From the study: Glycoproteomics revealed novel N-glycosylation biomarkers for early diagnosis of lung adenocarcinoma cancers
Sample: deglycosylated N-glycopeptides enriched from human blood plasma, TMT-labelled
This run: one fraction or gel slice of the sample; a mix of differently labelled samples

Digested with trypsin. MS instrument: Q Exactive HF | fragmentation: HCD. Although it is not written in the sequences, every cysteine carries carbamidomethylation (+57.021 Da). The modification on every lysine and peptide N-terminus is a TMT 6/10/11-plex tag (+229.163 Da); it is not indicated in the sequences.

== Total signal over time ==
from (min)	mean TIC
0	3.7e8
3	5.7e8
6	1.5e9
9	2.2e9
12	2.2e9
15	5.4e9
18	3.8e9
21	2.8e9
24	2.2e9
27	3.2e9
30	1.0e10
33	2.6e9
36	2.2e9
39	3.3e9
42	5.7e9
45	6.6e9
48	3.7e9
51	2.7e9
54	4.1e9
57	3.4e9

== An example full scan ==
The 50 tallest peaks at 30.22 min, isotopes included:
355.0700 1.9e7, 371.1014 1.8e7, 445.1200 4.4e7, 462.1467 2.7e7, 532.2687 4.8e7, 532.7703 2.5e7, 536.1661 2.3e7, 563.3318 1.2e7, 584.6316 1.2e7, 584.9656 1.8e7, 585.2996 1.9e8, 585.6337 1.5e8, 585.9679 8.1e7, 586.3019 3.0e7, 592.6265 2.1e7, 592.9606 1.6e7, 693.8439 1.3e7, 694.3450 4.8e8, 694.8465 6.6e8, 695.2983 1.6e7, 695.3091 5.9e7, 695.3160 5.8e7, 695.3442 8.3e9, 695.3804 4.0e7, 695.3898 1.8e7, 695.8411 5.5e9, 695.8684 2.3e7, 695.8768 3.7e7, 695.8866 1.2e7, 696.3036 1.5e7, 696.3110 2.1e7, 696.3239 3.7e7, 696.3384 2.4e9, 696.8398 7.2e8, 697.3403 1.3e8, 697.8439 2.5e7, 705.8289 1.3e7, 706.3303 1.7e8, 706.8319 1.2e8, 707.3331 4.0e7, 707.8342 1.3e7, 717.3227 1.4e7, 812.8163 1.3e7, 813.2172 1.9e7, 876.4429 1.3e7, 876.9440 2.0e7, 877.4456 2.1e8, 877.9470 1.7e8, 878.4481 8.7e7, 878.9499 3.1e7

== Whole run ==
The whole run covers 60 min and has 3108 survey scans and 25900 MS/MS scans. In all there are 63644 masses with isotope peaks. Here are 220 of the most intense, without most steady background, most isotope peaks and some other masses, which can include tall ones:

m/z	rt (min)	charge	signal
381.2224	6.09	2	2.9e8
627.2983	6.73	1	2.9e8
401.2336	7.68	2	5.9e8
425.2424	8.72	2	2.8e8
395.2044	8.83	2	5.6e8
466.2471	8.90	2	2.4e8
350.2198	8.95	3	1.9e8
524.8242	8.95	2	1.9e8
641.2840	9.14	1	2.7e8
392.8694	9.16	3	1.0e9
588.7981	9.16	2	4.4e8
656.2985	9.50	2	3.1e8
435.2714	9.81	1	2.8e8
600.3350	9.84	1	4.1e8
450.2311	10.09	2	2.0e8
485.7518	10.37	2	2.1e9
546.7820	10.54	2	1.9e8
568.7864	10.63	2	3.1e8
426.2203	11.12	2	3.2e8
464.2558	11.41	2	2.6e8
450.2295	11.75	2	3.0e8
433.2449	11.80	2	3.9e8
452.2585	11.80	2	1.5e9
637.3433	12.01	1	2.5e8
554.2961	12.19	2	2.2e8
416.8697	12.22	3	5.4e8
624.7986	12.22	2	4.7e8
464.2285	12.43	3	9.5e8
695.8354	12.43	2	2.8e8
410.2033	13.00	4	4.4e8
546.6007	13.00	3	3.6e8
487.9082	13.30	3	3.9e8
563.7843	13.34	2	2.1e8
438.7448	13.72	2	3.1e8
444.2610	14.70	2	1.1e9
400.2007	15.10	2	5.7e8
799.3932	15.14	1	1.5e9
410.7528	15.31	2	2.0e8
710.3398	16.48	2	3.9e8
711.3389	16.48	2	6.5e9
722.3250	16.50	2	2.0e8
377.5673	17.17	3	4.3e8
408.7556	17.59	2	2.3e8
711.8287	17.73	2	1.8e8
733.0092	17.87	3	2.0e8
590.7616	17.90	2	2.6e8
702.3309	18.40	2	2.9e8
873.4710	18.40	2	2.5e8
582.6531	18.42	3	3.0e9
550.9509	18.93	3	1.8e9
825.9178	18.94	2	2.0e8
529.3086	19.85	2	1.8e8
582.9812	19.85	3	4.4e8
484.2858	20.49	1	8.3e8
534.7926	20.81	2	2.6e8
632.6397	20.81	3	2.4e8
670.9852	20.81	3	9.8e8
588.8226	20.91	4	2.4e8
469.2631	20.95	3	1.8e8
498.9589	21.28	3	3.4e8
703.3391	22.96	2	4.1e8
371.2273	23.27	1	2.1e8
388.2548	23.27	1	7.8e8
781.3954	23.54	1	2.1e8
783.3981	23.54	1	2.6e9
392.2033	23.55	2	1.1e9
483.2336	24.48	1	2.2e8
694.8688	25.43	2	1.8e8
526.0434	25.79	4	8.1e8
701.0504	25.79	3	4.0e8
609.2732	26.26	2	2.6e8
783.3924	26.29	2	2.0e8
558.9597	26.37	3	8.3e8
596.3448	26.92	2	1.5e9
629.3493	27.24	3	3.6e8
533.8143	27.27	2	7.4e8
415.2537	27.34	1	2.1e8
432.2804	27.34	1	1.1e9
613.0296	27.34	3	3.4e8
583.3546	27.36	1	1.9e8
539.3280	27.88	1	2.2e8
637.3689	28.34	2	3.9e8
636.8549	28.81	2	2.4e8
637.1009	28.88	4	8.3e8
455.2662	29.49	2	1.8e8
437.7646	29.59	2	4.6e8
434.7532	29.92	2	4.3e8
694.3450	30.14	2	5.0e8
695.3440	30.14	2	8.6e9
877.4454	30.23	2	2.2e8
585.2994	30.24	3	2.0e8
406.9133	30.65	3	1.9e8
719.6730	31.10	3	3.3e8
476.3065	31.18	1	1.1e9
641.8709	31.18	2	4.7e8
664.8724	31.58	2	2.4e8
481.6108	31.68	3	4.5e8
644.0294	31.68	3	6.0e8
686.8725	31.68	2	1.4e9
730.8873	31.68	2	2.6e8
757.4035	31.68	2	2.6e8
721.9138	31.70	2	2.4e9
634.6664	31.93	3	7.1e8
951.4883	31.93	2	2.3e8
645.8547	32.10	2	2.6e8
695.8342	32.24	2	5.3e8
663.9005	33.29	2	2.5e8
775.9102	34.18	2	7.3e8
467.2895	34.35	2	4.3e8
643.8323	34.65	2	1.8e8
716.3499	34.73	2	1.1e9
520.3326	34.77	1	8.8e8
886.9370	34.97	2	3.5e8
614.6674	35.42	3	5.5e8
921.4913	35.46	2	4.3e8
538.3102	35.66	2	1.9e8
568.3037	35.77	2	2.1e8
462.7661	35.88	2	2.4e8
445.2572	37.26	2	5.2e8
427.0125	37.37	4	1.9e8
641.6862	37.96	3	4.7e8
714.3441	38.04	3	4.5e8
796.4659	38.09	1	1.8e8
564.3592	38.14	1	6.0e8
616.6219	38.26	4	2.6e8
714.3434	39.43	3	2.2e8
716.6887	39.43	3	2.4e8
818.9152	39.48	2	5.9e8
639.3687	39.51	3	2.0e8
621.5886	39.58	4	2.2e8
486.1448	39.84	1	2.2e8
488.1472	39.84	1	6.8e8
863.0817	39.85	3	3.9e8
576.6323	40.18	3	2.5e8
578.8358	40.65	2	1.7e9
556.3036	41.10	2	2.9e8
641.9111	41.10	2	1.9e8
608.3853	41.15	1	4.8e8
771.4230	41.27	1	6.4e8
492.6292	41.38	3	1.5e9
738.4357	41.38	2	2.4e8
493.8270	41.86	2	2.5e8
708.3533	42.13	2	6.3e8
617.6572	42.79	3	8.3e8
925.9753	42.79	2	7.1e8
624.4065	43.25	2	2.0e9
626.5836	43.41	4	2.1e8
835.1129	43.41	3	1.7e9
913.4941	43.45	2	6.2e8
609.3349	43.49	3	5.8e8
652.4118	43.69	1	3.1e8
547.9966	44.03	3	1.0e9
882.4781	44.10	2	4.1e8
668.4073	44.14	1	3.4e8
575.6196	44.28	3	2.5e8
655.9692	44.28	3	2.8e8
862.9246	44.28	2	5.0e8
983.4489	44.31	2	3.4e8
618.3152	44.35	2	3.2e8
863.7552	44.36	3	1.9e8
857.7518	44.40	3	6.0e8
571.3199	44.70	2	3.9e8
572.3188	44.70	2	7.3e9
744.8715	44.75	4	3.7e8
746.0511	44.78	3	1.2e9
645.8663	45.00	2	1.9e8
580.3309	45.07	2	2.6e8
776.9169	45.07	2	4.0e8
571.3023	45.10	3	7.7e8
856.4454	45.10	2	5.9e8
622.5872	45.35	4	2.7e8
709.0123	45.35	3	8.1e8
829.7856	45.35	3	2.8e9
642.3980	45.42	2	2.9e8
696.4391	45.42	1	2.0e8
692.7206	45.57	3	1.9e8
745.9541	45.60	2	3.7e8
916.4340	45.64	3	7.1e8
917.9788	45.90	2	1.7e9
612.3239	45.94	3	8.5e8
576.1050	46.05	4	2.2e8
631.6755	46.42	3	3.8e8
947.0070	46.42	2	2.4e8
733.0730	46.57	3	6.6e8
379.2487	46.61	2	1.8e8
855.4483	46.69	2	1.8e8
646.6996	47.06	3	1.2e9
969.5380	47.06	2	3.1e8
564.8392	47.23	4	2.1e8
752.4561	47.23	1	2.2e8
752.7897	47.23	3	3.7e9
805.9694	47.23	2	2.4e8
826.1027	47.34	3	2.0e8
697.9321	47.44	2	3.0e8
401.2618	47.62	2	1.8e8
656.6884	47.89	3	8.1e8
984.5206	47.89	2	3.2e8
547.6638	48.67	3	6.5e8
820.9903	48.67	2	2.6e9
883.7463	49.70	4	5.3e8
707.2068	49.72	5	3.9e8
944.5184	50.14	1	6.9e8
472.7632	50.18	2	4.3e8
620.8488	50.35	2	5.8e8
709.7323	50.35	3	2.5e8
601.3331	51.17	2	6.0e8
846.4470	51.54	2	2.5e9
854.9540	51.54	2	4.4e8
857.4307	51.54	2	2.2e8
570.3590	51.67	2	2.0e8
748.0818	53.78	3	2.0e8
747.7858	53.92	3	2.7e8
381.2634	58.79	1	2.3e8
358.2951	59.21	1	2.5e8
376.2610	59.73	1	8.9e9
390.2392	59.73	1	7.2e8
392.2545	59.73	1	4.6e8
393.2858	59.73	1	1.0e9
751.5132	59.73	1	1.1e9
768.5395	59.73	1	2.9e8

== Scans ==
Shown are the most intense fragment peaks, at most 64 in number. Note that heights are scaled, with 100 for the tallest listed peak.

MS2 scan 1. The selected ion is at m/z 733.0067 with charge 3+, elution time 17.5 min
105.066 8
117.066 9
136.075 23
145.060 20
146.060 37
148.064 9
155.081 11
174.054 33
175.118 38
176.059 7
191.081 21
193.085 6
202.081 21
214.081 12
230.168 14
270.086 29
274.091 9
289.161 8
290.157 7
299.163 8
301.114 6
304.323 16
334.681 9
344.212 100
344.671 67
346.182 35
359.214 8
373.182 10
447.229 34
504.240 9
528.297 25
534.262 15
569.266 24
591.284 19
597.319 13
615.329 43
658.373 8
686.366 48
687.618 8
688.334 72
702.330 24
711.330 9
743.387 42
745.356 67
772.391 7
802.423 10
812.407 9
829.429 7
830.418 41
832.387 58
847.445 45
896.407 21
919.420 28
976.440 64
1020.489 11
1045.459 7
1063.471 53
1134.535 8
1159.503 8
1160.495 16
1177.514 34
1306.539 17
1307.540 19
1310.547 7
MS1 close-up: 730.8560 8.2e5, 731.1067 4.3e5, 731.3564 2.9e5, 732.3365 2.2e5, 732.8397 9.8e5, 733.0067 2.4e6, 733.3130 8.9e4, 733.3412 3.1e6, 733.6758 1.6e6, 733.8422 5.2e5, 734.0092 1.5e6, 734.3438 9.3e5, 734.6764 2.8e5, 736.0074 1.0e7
Fragment ions: y1 +R = 175.118, y2 +N = 289.161, y3 +G = 346.182, y4 +T = 447.229, y5 +S = 534.262, y6 +G = 591.284, y7 +P = 688.334, y7++ = 344.671, y8 +G = 745.356, y8++ = 373.182, y9 +S = 832.387, y10 +S = 919.420, y11 +G = 976.440, y12 +S = 1063.471, y13 +N = 1177.514, b1 +N = 344.212, b3 +PS = 528.297, b4 +S = 615.329, b5 +A = 686.366, b6 +G = 743.387, b7 +S = 830.418, b8 +W(kyn) = 1020.489, b9 +N = 1134.535, y12-H2O = 1045.459, y13-H2O = 1159.503, y13-NH3 = 1160.495, b4-H2O = 597.319, b7-H2O = 812.407, a5 = 658.373, a7 = 802.423, internal GS-CO = 117.066, internal GS = 145.060, internal GP = 155.081, internal NS = 202.081, tag ion = 230.168
Interpretation: NPSSAGSW(kyn)NSGSSGPGSTGNR
Probability correct: 0.90
From: Fibrinogen alpha chain (FGA, P02671)

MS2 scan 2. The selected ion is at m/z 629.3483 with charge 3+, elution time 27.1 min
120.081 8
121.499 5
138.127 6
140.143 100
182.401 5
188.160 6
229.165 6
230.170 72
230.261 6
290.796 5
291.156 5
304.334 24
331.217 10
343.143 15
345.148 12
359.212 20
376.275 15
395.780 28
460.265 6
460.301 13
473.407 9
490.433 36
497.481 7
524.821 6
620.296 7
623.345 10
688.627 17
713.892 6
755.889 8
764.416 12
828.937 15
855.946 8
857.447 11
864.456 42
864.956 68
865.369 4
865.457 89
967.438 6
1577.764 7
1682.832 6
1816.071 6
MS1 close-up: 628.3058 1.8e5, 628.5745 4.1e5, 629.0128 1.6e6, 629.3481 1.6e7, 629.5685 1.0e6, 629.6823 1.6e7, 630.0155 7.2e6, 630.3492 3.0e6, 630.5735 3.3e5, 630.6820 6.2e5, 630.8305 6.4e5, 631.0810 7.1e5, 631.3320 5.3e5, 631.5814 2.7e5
Fragment ions: y1 +K = 376.275, y3++ +GK = 395.780, y4++ +E = 460.301, y5++ +E = 524.821, y8++ +CFA = 713.892, y9++ +T = 764.416, b1 +E = 359.212, b2 +T = 460.265, b3 +C = 620.296, b6 +FAE = 967.438, b9++ +EGK = 755.889, a1 = 331.217, prec-H2O+++ = 623.345, imm F = 120.081, tag ion = 230.170
Interpretation: ETCFAEEGKK
Probability correct: 0.99
From: Albumin (ALB, P02768)

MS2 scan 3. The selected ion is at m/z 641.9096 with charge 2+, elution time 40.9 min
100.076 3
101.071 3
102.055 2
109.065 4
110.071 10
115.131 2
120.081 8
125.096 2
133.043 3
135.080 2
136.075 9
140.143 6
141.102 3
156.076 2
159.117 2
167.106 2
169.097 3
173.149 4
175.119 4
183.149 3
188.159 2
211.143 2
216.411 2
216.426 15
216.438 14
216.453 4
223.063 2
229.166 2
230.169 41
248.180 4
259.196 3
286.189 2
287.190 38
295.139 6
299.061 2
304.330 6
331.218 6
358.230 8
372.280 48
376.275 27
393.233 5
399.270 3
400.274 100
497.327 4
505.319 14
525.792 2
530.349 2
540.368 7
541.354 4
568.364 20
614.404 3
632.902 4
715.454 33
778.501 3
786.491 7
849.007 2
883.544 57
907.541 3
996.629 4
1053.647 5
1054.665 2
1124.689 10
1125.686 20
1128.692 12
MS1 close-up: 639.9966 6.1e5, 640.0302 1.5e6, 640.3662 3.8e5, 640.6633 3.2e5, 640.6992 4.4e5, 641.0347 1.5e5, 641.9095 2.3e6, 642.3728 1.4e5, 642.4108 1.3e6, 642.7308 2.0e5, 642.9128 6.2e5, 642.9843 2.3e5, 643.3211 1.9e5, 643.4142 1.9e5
Fragment ions: y1 +K = 376.275, y2 +E = 505.319, y4 +PI = 715.454, y4++ = 358.230, y5 +A = 786.491, y6 +P = 883.544, y7 +L = 996.629, b1 +G = 287.190, b2 +L = 400.274, b3 +P = 497.327, b4 +A = 568.364, b6 +PI = 778.501, b7 +E = 907.541, a1 = 259.196, a2 = 372.280, a4 = 540.368, prec-H2O++ = 632.902, internal PA-CO = 141.102, internal PA = 169.097, internal LP-CO = 183.149, internal LP = 211.143, imm E = 102.055, tag ion = 230.169
Interpretation: GLPAPIEK
Probability correct: 0.98
From: Immunoglobulin heavy constant gamma 2 (IGHG2, P01859) (or a close relative)

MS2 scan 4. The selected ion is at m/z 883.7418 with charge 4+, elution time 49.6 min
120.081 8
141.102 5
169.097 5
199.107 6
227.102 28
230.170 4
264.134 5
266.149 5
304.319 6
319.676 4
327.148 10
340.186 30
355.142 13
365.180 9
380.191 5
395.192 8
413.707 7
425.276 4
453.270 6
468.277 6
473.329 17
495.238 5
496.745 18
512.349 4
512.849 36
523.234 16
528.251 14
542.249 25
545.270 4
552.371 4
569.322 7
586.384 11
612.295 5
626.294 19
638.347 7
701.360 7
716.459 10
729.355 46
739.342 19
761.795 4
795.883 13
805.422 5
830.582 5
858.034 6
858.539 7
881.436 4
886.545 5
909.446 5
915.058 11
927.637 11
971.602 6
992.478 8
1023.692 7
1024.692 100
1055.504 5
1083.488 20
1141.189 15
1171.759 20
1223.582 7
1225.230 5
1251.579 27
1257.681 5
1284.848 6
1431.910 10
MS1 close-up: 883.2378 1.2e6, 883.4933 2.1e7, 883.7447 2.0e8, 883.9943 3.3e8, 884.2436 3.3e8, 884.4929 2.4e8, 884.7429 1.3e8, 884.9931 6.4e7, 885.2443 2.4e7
Fragment ions: y2 +PK = 473.329, y3 +K = 830.582, y4 +P = 927.637, y5 +P = 1024.692, y5++ = 512.849, y6 +F = 1171.759, y6++ = 586.384, y7 +L = 1284.848, y8 +F = 1431.910, y8++ = 716.459, y11++ +PSV = 858.034, y12++ +G = 886.545, y13++ +G = 915.058, y14++ +L = 971.602, y17++ +PEL = 1141.189, y19++ +PA = 1225.230, b2 +TH = 468.277, b3 +T = 569.322, b4 +C = 729.355, b4++ = 365.180, b5++ +P = 413.707, b7 +PC = 1083.488, b7++ = 542.249, b9 +PA = 1251.579, b9++ = 626.294, b11++ +PE = 739.342, b12++ +L = 795.883, b15++ +LGG = 909.446, b17-H2O++ = 992.478, a4 = 701.360, a9 = 1223.582, internal PA-CO = 141.102, internal PA = 169.097, internal PE-CO = 199.107, internal PE = 227.102, internal PAP = 266.149, internal PEL = 340.186, internal CPP = 355.142, internal PAPE = 395.192, internal PELL = 453.270, internal PPCPA = 523.234, internal PPK = 552.371, imm F = 120.081, tag ion = 230.170, y11++ isotope = 858.539
Interpretation: THTCPPCPAPELLGGPSVFLFPPKPK
Probability correct: 0.99
From: Immunoglobulin gamma-1 heavy chain (P0DOX5) (or a close relative)

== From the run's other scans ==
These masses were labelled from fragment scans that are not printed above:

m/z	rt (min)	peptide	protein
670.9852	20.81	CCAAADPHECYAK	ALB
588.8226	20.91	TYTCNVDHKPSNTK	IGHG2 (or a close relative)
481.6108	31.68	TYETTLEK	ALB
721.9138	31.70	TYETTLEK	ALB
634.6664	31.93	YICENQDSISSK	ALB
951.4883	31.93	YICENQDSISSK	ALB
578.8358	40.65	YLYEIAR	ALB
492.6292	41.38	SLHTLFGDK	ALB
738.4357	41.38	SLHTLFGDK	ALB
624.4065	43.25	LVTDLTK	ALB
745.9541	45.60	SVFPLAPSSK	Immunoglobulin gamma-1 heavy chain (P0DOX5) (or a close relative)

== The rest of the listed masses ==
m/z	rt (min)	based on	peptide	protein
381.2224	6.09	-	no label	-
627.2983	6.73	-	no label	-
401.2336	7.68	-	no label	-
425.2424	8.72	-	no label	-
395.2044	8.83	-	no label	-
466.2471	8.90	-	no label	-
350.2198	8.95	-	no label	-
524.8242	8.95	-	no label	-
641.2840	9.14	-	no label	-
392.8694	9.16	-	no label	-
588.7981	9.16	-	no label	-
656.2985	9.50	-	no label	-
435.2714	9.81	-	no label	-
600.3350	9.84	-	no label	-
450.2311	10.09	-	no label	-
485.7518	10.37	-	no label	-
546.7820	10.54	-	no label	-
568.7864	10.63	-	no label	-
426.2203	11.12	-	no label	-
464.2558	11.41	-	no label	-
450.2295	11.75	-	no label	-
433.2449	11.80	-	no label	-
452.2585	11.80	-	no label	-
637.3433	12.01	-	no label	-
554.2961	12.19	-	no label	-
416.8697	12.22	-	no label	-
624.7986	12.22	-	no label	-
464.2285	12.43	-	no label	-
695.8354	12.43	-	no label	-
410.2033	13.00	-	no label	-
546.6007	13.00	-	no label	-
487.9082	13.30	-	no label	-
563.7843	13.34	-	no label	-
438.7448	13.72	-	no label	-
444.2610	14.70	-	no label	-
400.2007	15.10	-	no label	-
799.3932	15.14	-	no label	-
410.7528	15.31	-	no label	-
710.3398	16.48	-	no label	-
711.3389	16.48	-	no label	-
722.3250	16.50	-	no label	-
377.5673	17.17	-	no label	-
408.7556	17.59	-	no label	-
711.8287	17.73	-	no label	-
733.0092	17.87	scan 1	NPSSAGSW(kyn)NSGSSGPGSTGNR	FGA
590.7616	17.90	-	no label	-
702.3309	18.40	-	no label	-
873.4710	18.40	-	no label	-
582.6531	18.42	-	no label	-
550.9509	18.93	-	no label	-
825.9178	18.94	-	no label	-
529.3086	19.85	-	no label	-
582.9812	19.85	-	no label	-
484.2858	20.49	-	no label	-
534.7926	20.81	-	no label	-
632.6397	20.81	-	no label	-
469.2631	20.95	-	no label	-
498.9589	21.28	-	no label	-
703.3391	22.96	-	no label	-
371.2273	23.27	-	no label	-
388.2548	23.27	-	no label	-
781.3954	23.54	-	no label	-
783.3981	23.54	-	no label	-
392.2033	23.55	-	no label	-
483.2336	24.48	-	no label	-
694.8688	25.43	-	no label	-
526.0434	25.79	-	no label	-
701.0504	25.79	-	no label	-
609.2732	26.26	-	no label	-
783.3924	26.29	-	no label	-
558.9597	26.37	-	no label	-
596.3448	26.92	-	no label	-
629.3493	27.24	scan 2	ETCFAEEGKK	ALB
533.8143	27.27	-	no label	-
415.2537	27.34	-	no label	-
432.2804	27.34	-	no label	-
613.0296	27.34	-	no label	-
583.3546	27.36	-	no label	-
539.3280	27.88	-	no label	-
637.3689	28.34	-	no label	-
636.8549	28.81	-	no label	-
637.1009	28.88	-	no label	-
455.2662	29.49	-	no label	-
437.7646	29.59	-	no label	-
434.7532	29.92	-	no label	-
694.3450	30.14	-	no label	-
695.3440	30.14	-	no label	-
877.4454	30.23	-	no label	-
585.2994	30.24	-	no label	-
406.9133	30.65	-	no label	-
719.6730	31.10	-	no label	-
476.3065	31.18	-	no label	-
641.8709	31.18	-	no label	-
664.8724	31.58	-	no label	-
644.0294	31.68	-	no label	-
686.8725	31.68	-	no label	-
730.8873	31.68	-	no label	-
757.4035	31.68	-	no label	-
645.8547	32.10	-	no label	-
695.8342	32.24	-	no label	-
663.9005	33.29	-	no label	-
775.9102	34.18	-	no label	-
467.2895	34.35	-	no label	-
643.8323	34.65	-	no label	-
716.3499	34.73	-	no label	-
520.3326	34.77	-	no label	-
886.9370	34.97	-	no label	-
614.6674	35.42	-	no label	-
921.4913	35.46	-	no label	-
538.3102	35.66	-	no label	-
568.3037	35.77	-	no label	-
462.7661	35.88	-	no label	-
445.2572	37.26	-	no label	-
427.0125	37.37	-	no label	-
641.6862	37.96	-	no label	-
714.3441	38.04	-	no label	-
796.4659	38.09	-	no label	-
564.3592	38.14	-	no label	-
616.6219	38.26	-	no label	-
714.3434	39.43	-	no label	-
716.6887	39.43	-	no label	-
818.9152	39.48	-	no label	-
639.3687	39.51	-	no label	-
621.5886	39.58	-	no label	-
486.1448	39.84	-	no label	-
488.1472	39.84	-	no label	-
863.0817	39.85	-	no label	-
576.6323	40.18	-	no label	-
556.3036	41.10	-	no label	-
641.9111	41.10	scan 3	GLPAPIEK	IGHG2 (or a close relative)
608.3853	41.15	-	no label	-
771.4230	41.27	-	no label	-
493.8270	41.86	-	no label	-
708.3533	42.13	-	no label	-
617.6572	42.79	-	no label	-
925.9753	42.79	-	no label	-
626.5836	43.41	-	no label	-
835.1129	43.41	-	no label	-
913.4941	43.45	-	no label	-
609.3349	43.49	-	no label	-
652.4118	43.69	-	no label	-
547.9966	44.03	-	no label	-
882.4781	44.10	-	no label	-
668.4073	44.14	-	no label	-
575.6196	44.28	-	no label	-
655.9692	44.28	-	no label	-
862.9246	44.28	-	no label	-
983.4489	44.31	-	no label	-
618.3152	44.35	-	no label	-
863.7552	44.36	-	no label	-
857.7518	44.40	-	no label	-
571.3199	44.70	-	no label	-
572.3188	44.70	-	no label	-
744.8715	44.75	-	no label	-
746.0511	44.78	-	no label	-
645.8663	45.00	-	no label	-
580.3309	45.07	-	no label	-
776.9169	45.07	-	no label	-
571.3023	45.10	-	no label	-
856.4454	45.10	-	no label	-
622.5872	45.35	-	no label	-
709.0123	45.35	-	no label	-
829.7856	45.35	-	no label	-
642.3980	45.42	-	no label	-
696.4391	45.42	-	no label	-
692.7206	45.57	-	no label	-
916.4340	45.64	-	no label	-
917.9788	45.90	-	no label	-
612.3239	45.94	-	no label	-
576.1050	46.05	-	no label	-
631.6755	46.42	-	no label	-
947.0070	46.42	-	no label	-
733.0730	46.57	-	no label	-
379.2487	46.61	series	probably a PEG-type polymer or detergent, in a series 44.026 Da apart in neutral mass	-
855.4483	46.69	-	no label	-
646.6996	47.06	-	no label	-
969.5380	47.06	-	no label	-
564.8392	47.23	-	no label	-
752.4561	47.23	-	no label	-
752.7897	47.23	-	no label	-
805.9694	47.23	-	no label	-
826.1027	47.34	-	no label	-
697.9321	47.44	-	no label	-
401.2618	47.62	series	probably a PEG-type polymer or detergent, in a series 44.026 Da apart in neutral mass	-
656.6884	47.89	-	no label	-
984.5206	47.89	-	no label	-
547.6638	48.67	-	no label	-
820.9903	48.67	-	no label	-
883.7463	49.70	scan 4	THTCPPCPAPELLGGPSVFLFPPKPK	Immunoglobulin gamma-1 heavy chain (P0DOX5) (or a close relative)
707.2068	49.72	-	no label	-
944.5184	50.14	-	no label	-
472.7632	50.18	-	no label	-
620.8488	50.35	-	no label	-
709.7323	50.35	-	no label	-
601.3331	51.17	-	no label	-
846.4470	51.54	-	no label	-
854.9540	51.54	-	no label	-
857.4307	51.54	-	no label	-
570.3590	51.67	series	probably a PEG-type polymer or detergent, in a series 44.026 Da apart in neutral mass	-
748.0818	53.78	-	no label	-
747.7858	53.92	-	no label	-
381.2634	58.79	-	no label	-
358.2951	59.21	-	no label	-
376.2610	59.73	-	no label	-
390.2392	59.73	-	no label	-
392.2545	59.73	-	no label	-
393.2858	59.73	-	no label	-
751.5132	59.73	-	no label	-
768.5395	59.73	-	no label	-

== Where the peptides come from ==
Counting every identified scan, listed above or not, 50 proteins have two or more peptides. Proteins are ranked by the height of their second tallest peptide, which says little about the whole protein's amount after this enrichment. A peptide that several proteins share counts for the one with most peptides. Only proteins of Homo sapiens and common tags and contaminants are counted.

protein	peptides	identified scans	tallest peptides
Albumin (ALB, P02768)	45	115	2.4e9 2.0e9 1.7e9
Immunoglobulin gamma-1 heavy chain (P0DOX5) (or a close relative)	14	34	5.3e8 3.7e8 2.2e8
Immunoglobulin heavy constant gamma 2 (IGHG2, P01859)	9	16	2.4e8 1.9e8 3.0e7
Immunoglobulin lambda-1 light chain (P0DOX8) (or a close relative)	3	9	2.1e8 1.3e8 7.0e6
Haptoglobin (HP, P00738)	8	17	1.8e8 9.2e7 2.3e7
Fibrinogen alpha chain (FGA, P02671)	17	49	2.0e8 6.1e7 4.6e7
Serotransferrin (TF, P02787)	17	26	6.3e7 6.0e7 4.7e7
Apolipoprotein A-II (APOA2, P02652)	3	7	1.0e8 5.3e7 2.6e6
Alpha-2-macroglobulin (A2M, P01023)	13	20	6.9e7 5.0e7 4.5e7
Immunoglobulin heavy constant alpha 1 (IGHA1, P01876)	6	12	1.0e8 4.3e7 4.2e7
Immunoglobulin kappa light chain (P0DOX7) (or a close relative)	7	10	8.3e7 3.9e7 2.5e7
Fibrinogen gamma chain (FGG, P02679)	6	13	1.4e8 3.2e7 2.4e7
Fibrinogen beta chain (FGB, P02675)	7	9	1.5e8 3.2e7 6.3e6
Apolipoprotein A-I (APOA1, P02647)	5	9	3.3e7 2.7e7 2.3e7
Histidine-rich glycoprotein (HRG, P04196)	4	8	5.7e7 2.7e7 4.0e6
Complement C3 (C3, P01024)	18	23	4.8e7 2.6e7 2.5e7
Vitamin D-binding protein (GC, P02774)	4	6	2.3e7 1.9e7 1.6e7
Immunoglobulin heavy constant mu (IGHM, P01871)	5	7	2.1e7 9.9e6 3.0e6
Hemopexin (HPX, P02790)	7	8	9.6e6 8.1e6 6.1e6
Alpha-1-antitrypsin (SERPINA1, P01009)	5	9	2.2e7 7.5e6 6.2e6
Plasminogen (PLG, P00747)	5	8	1.2e7 6.8e6 2.0e6
Immunoglobulin alpha-2 heavy chain (P0DOX2)	3	5	6.2e6 5.8e6 1.5e6
Alpha-1-acid glycoprotein 1 (ORM1, P02763)	5	12	4.5e7 5.7e6 2.0e6
Complement C4-A (C4A, P0C0L4)	10	13	1.5e7 5.4e6 4.9e6
Fibronectin (FN1, P02751)	3	4	7.7e6 5.4e6 8.4e5
Prothrombin (F2, P00734)	4	4	5.0e6 4.7e6 3.3e6
Alpha-1-antichymotrypsin (SERPINA3, P01011)	2	2	3.4e7 4.1e6
Apolipoprotein B-100 (APOB, P04114)	9	11	4.9e6 4.0e6 3.6e6
Glutathione S-transferase class-mu 26 kDa isozyme (P08515, Schistosoma japonicum)	2	3	7.1e6 4.0e6
C4b-binding protein alpha chain (C4BPA, P04003)	5	6	7.6e6 3.9e6 3.1e6
Inter-alpha-trypsin inhibitor heavy chain H1 (ITIH1, P19827)	3	5	6.0e6 3.8e6 1.9e6
Apolipoprotein E (APOE, P02649)	5	5	3.7e6 3.6e6 2.3e6
Kininogen-1 (KNG1, P01042)	3	4	7.9e6 3.1e6 2.9e6
Inter-alpha-trypsin inhibitor heavy chain H4 (ITIH4, Q14624)	5	5	3.1e6 2.6e6 1.4e6
Complement C5 (C5, P01031)	4	4	3.4e6 2.6e6 1.6e6
Complement factor B (CFB, P00751)	5	5	2.6e6 2.5e6 1.9e6
Maltose/maltodextrin-binding periplasmic protein (malE, P0AEX9, Escherichia coli)	5	6	1.4e7 2.4e6 1.5e6
Apolipoprotein A-IV (APOA4, P06727)	2	3	7.4e6 2.3e6
Heparin cofactor 2 (SERPIND1, P05546)	2	2	3.1e6 2.3e6
Complement factor H (CFH, P08603)	6	6	5.4e6 2.1e6 2.1e6
Inter-alpha-trypsin inhibitor heavy chain H2 (ITIH2, P19823)	2	2	7.3e6 1.8e6
Apolipoprotein D (APOD, P05090)	2	4	1.8e6 1.5e6
Alpha-2-HS-glycoprotein (AHSG, P02765)	2	3	2.9e7 1.5e6
Immunoglobulin heavy constant gamma 3 (IGHG3, P01860)	2	6	5.3e7 1.2e6
Keratin, type II cytoskeletal 1 (KRT1, P04264), a common contaminant	2	6	7.7e7 9.2e5
Immunoglobulin heavy constant gamma 4 (IGHG4, P01861)	3	5	1.1e7 8.2e5 7.2e5
Zinc-alpha-2-glycoprotein (AZGP1, P25311)	3	3	1.0e6 4.9e5 4.0e5
Plasma kallikrein (KLKB1, P03952)	3	3	1.6e6 4.3e5 3.3e5
Apolipoprotein C-III (APOC3, P02656)	2	3	1.1e7 4.3e5
Alpha-2-antiplasmin (SERPINF2, P08697)	2	2	7.2e5 0